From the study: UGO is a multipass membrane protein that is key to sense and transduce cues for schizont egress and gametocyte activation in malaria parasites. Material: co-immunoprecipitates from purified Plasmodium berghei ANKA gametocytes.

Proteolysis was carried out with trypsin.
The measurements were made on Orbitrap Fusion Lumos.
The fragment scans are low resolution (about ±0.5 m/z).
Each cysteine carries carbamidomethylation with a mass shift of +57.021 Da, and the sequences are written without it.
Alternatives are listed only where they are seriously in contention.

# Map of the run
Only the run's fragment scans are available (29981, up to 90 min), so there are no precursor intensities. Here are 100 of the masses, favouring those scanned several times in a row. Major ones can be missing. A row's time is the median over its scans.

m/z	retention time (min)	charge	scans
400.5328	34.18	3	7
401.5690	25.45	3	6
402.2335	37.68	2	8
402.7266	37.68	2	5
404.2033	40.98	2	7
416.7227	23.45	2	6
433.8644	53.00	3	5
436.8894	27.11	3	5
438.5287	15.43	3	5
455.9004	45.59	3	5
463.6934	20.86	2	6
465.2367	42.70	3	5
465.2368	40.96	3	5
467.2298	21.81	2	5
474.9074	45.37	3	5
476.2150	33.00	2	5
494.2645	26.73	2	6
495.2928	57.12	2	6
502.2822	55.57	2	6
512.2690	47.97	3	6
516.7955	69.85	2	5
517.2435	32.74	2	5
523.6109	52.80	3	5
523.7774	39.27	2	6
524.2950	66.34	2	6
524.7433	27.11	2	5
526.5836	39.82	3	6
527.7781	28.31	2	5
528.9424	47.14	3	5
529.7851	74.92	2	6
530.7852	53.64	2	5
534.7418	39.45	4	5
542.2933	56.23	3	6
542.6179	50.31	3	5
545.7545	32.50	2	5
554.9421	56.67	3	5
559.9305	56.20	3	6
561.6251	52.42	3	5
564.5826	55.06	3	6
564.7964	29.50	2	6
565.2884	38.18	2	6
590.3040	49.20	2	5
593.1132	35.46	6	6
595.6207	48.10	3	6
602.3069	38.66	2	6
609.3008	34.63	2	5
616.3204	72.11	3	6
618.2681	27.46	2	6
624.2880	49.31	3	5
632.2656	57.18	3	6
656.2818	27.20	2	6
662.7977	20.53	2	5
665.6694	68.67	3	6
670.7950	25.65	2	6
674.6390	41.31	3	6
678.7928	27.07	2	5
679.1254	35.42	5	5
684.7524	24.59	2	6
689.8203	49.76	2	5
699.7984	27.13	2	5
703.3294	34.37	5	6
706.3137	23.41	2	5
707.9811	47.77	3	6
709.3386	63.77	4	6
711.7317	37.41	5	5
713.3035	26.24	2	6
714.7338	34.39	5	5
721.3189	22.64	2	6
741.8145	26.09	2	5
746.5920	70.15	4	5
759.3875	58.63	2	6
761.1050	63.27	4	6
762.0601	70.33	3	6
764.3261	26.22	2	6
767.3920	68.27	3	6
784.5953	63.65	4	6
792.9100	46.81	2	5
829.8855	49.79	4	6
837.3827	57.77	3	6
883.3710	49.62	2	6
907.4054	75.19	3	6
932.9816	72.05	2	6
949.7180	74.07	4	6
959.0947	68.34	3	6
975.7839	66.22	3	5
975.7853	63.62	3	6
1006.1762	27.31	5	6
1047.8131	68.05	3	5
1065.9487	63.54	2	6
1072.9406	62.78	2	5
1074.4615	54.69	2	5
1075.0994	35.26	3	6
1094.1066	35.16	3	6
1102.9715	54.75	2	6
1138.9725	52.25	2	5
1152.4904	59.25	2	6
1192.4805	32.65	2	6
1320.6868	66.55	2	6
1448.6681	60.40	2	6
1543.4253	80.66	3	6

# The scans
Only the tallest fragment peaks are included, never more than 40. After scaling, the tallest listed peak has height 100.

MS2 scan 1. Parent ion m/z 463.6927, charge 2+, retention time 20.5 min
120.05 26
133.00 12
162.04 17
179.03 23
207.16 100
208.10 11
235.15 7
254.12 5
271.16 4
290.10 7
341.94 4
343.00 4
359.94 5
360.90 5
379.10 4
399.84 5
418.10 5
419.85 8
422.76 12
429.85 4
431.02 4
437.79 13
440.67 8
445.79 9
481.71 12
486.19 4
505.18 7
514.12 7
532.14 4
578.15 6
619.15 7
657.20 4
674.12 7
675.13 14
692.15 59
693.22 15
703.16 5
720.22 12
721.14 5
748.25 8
Fragment assignments: 179.03 y1, 578.15 y4, 692.15 y5, 235.15 b2, 505.18 b4, 619.15 b5, 748.25 b6, 674.12 y5-H2O, 675.13 y5-NH3, 207.16 a2, 720.22 a6, 120.05 F immonium, 693.22 y5 M+1
First choice: SFNRNEC - secure

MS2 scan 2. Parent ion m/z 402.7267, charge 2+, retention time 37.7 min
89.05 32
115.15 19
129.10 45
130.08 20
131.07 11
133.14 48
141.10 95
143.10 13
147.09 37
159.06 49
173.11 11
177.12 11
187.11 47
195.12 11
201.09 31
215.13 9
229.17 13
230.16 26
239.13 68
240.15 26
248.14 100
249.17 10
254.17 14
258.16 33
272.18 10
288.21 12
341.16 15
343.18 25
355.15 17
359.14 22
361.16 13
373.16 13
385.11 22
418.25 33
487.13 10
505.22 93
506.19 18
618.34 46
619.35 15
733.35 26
Fragment assignments: 147.09 y1, 248.14 y2, 361.16 y3, 418.25 y4, 505.22 y5, 618.34 y6, 733.35 y7, 187.11 b2, 129.10 y1-H2O, 230.16 y2-H2O, 343.18 y3-H2O, 159.06 a2, 272.18 a3, 359.14 a4, 506.19 y5 M+1, 619.35 y6 M+1
First choice: ADLSGITK - secure
From: Alpha-1-antiproteinase (SERPINA1, P34955, Bos taurus), a common contaminant

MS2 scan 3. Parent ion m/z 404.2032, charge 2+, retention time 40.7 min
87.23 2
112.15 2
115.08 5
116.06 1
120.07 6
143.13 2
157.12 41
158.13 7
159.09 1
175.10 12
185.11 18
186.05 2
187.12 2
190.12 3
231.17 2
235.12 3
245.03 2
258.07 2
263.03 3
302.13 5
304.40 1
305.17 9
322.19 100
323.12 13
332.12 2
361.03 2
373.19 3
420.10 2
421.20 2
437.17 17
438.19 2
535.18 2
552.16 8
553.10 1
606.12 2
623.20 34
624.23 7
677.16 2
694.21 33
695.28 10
Fragment assignments: 175.10 y1, 322.19 y2, 437.17 y3, 552.16 y4, 623.20 y5, 694.21 y6, 185.11 b2, 305.17 y2-NH3, 535.18 y4-NH3, 606.12 y5-NH3, 677.16 y6-NH3, 157.12 a2, 120.07 F immonium, 438.19 y3 M+1, 553.10 y4 M+1, 624.23 y5 M+1, 695.28 y6 M+1
First choice: LAADDFR - secure
From: Keratin, type I cytoskeletal 10 (KRT10, P13645, Homo sapiens) (or a close relative), a common contaminant

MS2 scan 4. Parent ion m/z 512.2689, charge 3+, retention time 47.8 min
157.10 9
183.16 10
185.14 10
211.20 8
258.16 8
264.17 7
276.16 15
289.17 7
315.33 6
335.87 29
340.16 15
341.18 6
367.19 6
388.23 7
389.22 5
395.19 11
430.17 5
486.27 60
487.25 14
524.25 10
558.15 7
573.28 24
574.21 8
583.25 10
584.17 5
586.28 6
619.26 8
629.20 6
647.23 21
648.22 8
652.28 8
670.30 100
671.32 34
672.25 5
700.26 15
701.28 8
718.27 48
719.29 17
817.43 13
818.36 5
Fragment assignments: 276.16 y2, 486.27 y4, 573.28 y5, 670.30 y6, 335.87 y6(2+), 817.43 y7, 524.25 y10(2+), 289.17 b2, 388.23 b3, 647.23 b6, 718.27 b7, 258.16 y2-H2O, 652.28 y6-H2O, 558.15 b5-H2O, 629.20 b6-H2O, 700.26 b7-H2O, 619.26 a6, 487.25 y4 M+1, 574.21 y5 M+1, 648.22 b6 M+1, 671.32 y6 M+1, 701.28 b7-H2O M+1, 719.29 b7 M+1, 818.36 y7 M+1
First choice: CKVTSAAFPSPIEK - secure

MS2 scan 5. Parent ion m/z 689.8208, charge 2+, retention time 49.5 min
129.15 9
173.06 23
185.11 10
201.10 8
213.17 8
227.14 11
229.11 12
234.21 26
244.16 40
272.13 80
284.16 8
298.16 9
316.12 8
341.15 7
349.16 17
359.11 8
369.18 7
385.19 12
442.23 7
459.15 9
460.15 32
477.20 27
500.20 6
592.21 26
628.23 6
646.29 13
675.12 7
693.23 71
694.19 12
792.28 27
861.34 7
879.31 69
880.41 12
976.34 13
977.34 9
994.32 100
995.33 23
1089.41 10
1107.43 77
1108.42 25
Fragment assignments: 234.21 y2, 349.16 y3, 477.20 y4, 592.21 y5, 693.23 y6, 792.28 y7, 879.31 y8, 994.32 y9, 1107.43 y10, 173.06 b2, 272.13 b3, 385.19 b4, 500.20 b5, 129.15 y1-H2O, 459.15 y4-H2O, 460.15 y4-NH3, 675.12 y6-H2O, 861.34 y8-H2O, 976.34 y9-H2O, 1089.41 y10-H2O, 244.16 a3, 694.19 y6 M+1, 880.41 y8 M+1, 995.33 y9 M+1, 1108.42 y10 M+1
First choice: DGVLDSVTDQDSK - secure

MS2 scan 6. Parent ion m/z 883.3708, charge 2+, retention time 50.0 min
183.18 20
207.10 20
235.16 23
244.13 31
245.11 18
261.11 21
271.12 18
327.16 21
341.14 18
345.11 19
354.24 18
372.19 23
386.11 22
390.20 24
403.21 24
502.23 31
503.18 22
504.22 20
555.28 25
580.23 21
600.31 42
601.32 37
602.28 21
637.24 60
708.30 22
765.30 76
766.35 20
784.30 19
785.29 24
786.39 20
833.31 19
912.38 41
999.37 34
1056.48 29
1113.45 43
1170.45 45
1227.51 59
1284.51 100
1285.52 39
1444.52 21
Fragment assignments: 580.23 y6, 637.24 y7, 708.30 y8, 765.30 y9, 912.38 y10, 999.37 y11, 1056.48 y12, 1113.45 y13, 1170.45 y14, 1227.51 y15, 1284.51 y16, 1444.52 y17, 235.16 b2, 244.13 y2-H2O, 207.10 a2, 766.35 y9 M+1, 1285.52 y16 M+1
First choice: FSSCGGGGGSFGAGGGFGSR - secure
From: Keratin, type II cytoskeletal 1 (KRT1, P04264, Homo sapiens) (or a close relative), a common contaminant

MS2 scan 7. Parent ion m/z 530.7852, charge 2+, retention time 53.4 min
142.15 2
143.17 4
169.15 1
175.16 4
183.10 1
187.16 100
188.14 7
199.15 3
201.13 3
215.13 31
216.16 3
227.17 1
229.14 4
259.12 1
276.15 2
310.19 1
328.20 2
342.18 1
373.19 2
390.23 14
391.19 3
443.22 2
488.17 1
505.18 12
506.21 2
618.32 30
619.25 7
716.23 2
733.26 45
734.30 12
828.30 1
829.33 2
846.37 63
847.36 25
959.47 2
Fragment assignments: 175.16 y1, 276.15 y2, 390.23 y3, 505.18 y4, 618.32 y5, 733.26 y6, 846.37 y7, 959.47 y8, 215.13 b2, 328.20 b3, 443.22 b4, 829.33 y7-NH3, 310.19 b3-H2O, 187.16 a2, 391.19 y3 M+1, 506.21 y4 M+1, 619.25 y5 M+1, 734.30 y6 M+1, 847.36 y7 M+1
First choice: TLLDIDNTR - secure
From: Keratin, type I cytoskeletal 9 (KRT9, P35527, Homo sapiens) (or a close relative), a common contaminant

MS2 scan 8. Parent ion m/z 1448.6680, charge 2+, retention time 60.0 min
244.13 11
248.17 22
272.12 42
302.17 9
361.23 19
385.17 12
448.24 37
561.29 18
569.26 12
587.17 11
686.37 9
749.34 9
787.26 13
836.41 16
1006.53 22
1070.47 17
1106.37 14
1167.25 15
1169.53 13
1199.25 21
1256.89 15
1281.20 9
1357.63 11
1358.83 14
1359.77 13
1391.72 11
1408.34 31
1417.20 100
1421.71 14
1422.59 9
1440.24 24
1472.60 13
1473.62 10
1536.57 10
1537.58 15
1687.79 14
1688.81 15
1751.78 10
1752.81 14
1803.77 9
Against scan 5, the neutral mass is about 1517.69 Da heavier. Shared peaks include that scan's b3 and b4. Shifted by that mass: scan 5's y2 to 1751.78 (y16 here).
Fragment assignments: 248.17 y2, 361.23 y3, 448.24 y4, 561.29 y5, 749.34 y7, 836.41 y8, 1070.47 y10, 1421.71 y13, 1536.57 y14, 1751.78 y16, 1199.25 y22(2+), 272.12 b3, 385.17 b4, 587.17 b6, 686.37 b7, 787.26 b8, 569.26 b6-H2O, 244.13 a3, 1422.59 y13 M+1
First choice: DGVLDSVTDQDSKDSTYSM(+15.99)SSTLSLTK - secure

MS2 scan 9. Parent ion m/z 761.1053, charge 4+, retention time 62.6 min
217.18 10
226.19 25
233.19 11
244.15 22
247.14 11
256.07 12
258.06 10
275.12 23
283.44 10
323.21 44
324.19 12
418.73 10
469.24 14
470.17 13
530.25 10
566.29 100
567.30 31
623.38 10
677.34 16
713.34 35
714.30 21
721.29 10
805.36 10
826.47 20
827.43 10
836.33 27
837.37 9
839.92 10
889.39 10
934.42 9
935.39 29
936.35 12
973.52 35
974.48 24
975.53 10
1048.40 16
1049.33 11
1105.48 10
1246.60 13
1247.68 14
Fragment assignments: 244.15 y2, 469.24 y4, 566.29 y5, 713.34 y6, 826.47 y7, 973.52 y8, 1246.60 y11, 275.12 b2, 258.06 b2-NH3, 839.92 b15-H2O(2+), 889.39 b16-H2O(2+) or b8, 567.30 y5 M+1, 714.30 y6 M+1, 827.43 y7 M+1, 974.48 y8 M+1
First choice: NCGGDCKPCICTGSEVSSVFIFPPKPK - probable

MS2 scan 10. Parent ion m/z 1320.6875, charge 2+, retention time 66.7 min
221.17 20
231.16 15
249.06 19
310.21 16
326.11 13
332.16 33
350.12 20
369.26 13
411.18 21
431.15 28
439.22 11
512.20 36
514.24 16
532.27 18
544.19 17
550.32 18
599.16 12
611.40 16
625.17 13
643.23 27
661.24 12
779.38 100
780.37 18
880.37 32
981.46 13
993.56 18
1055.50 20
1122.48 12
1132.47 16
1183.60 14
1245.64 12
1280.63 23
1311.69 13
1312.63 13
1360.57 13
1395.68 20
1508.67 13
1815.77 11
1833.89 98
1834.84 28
Fragment assignments: 310.21 y2, 411.18 y3, 512.20 y4, 611.40 y5, 779.38 y7, 880.37 y8, 993.56 y9, 1122.48 y10, 1280.63 y12, 1395.68 y13, 1508.67 y14, 1833.89 y17, 981.46 y18(2+), 249.06 b2, 350.12 b3, 550.32 b5, 1132.47 b10, 1245.64 b11, 1360.57 b12, 231.16 b2-H2O, 332.16 b3-H2O, 431.15 b4-H2O, 532.27 b5-H2O, 661.24 b6-H2O, 221.17 a2, 1311.69 prec-H2O(2+), 1312.63 prec-NH3(2+), 780.37 y7 M+1, 1834.84 y17 M+1
First choice: TFTVTEKPEVIDASELTPAVTTYK - secure
From: Immunoglobulin G-binding protein G (spg, P06654, Streptococcus sp.), a common contaminant

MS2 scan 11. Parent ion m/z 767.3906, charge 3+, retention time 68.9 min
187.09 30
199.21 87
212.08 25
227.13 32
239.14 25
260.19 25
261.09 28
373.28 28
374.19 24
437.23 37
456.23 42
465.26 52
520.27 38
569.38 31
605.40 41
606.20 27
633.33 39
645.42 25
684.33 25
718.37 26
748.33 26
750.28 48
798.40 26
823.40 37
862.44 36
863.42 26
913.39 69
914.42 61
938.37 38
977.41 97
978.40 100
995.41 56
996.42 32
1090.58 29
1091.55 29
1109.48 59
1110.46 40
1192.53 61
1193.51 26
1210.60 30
Fragment assignments: 260.19 y2, 373.28 y3, 187.09 y3(2+), 520.27 y4, 261.09 y4(2+), 633.33 y5, 748.33 y6, 862.44 y7, 977.41 y8, 1090.58 y9, 227.13 b2, 465.26 b4, 823.40 b7, 938.37 b8, 995.41 b9, 1109.48 b10, 1210.60 b11, 1091.55 b10-H2O, 1192.53 b11-H2O, 199.21 a2, 996.42 b9 M+1, 1110.46 b10 M+1, 1193.51 b11-H2O M+1
First choice: IITHPNFN(+0.98)GNTLDNDIM(+15.99)LIK - probable
From: Trypsin (P00761, Sus scrofa), a common contaminant

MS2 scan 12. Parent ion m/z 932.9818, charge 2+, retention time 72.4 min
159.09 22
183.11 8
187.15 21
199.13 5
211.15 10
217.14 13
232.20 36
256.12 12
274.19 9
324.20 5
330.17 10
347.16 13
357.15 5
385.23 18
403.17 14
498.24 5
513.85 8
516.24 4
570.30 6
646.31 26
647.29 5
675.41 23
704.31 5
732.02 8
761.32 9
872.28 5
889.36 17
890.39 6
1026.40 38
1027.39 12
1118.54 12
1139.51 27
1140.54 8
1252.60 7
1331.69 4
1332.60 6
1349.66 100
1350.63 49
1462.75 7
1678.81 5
Fragment assignments: 232.20 y2, 347.16 y3, 646.31 y5, 761.32 y6, 889.36 y7, 1026.40 y8, 513.85 y8(2+), 1139.51 y9, 570.30 y9(2+), 1252.60 y10, 1349.66 y11, 675.41 y11(2+), 1462.75 y12, 732.02 y12(2+), 1678.81 y14, 187.15 b2, 274.19 b3, 403.17 b4, 516.24 b5, 330.17 y3-NH3, 872.28 y7-NH3, 1331.69 y11-H2O, 1332.60 y11-NH3, 256.12 b3-H2O, 385.23 b4-H2O, 498.24 b5-H2O, 647.29 y5 M+1, 890.39 y7 M+1, 1027.39 y8 M+1, 1140.54 y9 M+1, 1350.63 y11 M+1
First choice: SVSELPILHQDWLN(+0.98)GR - secure

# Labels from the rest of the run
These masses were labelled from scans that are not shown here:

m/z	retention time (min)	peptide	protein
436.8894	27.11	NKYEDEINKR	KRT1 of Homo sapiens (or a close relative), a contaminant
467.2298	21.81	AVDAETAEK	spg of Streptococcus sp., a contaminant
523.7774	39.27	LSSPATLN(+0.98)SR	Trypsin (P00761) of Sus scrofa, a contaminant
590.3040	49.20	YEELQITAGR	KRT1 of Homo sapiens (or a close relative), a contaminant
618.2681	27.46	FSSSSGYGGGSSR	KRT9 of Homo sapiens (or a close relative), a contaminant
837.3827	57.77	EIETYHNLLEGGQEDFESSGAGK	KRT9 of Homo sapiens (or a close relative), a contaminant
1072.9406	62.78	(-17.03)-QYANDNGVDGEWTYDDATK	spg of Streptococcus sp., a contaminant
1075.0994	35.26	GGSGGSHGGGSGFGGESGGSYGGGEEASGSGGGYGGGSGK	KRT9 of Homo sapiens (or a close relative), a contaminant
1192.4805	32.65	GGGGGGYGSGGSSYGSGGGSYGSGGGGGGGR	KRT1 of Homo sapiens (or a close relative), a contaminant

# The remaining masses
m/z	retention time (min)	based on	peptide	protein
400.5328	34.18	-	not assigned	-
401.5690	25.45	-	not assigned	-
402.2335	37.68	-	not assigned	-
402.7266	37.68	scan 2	ADLSGITK	SERPINA1 of Bos taurus, a contaminant
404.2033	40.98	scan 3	LAADDFR	KRT10 of Homo sapiens (or a close relative), a contaminant
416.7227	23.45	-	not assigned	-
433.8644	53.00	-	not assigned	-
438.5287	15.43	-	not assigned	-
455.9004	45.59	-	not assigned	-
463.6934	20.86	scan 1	SFNRNEC	-
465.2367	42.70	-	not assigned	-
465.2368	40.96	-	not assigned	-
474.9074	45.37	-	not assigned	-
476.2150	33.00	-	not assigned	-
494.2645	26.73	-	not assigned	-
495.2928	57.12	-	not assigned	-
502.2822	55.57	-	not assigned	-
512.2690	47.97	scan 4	CKVTSAAFPSPIEK	-
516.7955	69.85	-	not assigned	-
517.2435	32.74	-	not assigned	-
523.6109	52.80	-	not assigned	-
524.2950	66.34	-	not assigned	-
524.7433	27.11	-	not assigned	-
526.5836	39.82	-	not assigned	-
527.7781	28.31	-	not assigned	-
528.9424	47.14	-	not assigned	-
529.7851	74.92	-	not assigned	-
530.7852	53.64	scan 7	TLLDIDNTR	KRT9 of Homo sapiens (or a close relative), a contaminant
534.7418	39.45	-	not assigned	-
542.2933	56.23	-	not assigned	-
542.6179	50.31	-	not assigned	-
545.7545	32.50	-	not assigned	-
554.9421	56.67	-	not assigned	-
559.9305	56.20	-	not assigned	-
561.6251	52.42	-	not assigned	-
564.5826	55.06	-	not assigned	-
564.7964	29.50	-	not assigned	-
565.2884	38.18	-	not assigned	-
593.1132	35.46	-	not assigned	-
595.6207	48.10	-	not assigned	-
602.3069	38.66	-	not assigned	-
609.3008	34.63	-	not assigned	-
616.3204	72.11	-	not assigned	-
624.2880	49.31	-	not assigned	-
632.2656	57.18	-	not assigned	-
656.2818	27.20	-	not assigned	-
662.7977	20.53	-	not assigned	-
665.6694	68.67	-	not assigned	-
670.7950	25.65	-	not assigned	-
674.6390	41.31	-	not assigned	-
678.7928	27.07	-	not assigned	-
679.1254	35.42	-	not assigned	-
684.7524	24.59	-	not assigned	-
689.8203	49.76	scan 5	DGVLDSVTDQDSK	-
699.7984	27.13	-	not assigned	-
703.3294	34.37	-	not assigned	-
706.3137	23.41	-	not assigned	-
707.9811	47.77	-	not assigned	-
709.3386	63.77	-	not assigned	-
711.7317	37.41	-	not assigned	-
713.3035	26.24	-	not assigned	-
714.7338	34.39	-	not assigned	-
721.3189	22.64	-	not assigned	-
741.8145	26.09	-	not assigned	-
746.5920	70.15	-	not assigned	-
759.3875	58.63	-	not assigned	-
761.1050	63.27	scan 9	NCGGDCKPCICTGSEVSSVFIFPPKPK	-
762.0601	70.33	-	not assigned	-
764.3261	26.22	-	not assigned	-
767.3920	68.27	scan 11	IITHPNFN(+0.98)GNTLDNDIM(+15.99)LIK	Trypsin (P00761) of Sus scrofa, a contaminant
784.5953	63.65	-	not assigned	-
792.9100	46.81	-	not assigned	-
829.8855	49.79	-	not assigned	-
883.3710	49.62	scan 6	FSSCGGGGGSFGAGGGFGSR	KRT1 of Homo sapiens (or a close relative), a contaminant
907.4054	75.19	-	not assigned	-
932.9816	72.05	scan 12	SVSELPILHQDWLN(+0.98)GR	-
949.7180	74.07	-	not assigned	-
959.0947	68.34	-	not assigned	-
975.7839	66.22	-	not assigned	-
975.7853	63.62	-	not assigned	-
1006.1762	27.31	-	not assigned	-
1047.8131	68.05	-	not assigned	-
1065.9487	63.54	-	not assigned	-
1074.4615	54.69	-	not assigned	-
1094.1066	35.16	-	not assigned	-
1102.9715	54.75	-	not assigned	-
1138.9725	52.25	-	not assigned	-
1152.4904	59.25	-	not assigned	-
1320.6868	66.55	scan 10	TFTVTEKPEVIDASELTPAVTTYK	spg of Streptococcus sp., a contaminant
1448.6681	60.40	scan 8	DGVLDSVTDQDSKDSTYSM(+15.99)SSTLSLTK	-
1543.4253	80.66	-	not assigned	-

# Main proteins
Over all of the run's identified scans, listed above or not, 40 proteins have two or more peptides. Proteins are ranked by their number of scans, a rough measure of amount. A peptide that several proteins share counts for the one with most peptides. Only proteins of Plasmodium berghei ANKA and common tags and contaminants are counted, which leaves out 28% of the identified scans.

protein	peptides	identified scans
Immunoglobulin G-binding protein G (spg, P06654, Streptococcus sp.), a common contaminant	20	240
Keratin, type II cytoskeletal 1 (KRT1, P04264, Homo sapiens), a common contaminant	56	136
Keratin, type I cytoskeletal 9 (KRT9, P35527, Homo sapiens), a common contaminant	38	107
Trypsin (P00761, Sus scrofa), a common contaminant	10	94
Keratin, type I cytoskeletal 10 (KRT10, P13645, Homo sapiens), a common contaminant	30	61
guanylate cyclase (PBANKA_0910300, A0A509ALT1)	39	42
Keratin, type II cytoskeletal 2 epidermal (KRT2, P35908, Homo sapiens), a common contaminant	29	37
Keratin, type II cytoskeletal 6A (KRT6A, P02538, Homo sapiens), a common contaminant	24	34
Keratin, type I cytoskeletal 14 (KRT14, P02533, Homo sapiens), a common contaminant	19	26
Albumin (ALB, P02769, Bos taurus), a common contaminant	22	25
Keratin, type I cytoskeletal 16 (KRT16, P08779, Homo sapiens), a common contaminant	12	20
Hornerin (HRNR, Q86YZ3, Homo sapiens), a common contaminant	10	20
Keratin, type I cytoskeletal 17 (KRT17, Q04695, Homo sapiens), a common contaminant	13	18
Keratin, type II cytoskeletal 5 (KRT5, P13647, Homo sapiens), a common contaminant	11	14
Alpha-1-antiproteinase (SERPINA1, P34955, Bos taurus), a common contaminant	7	11
Heat shock 70 kDa protein (PBANKA_0711900, A0A509AK78)	9	10
Elongation factor 1-alpha (PBANKA_1133300, A0A077XDU3)	7	9
Alpha-S1-casein (CSN1S1, P02662, Bos taurus), a common contaminant	6	8
Alpha-2-HS-glycoprotein (AHSG, P12763, Bos taurus), a common contaminant	6	7
Heat shock protein 90, putative (PBANKA_0805700, A0A509ANB9)	3	6
Beta-casein (CSN2, P02666, Bos taurus), a common contaminant	2	5
Fructose-bisphosphate aldolase 2 (ALDO2, P49577)	4	4
Calcium-dependent protein kinase 1 (CDPK1, A0A509AHB6)	3	3
Endoplasmic reticulum chaperone BIP (BIP, A0A509AJG0)	3	3
Desmoglein-1 (DSG1, Q02413, Homo sapiens), a common contaminant	3	3
Filaggrin-2 (FLG2, Q5D862, Homo sapiens), a common contaminant	3	3
Elongation factor 2, putative (PBANKA_1314800, A0A509AQB1)	3	3
Kappa-casein (CSN3, P02668, Bos taurus), a common contaminant	2	3
Alpha-S2-casein (CSN1S2, P02663, Bos taurus), a common contaminant	2	2
Beta-lactoglobulin (LGB, P02754, Bos taurus), a common contaminant	2	2
MORN repeat protein, putative (PBANKA_1405000, A0A509AQY3)	2	2
Tubulin alpha chain (PBANKA_0522700, A0A509AF83)	2	2
Tubulin beta chain (PBANKA_1206900, A0A509ATN3)	2	2
RNA helicase (PBANKA_1331900, A0A509AS99)	2	2
Glyceraldehyde-3-phosphate dehydrogenase (PBANKA_1326400, A0A509AQ04)	2	2
Purine nucleoside phosphorylase, putative (PBANKA_1113000, A0A509ASB0)	2	2
Vesicle-associated membrane protein, putative (PBANKA_1303700, A0A509APK6)	2	2
Polyubiquitin, putative (PBANKA_0610300, A0A509AF21)	2	2
GTP-binding nuclear protein (PBANKA_0930300, A0A509AIJ0)	2	2
Histone H2A (PBANKA_1217600, A0A509AQR5)	2	2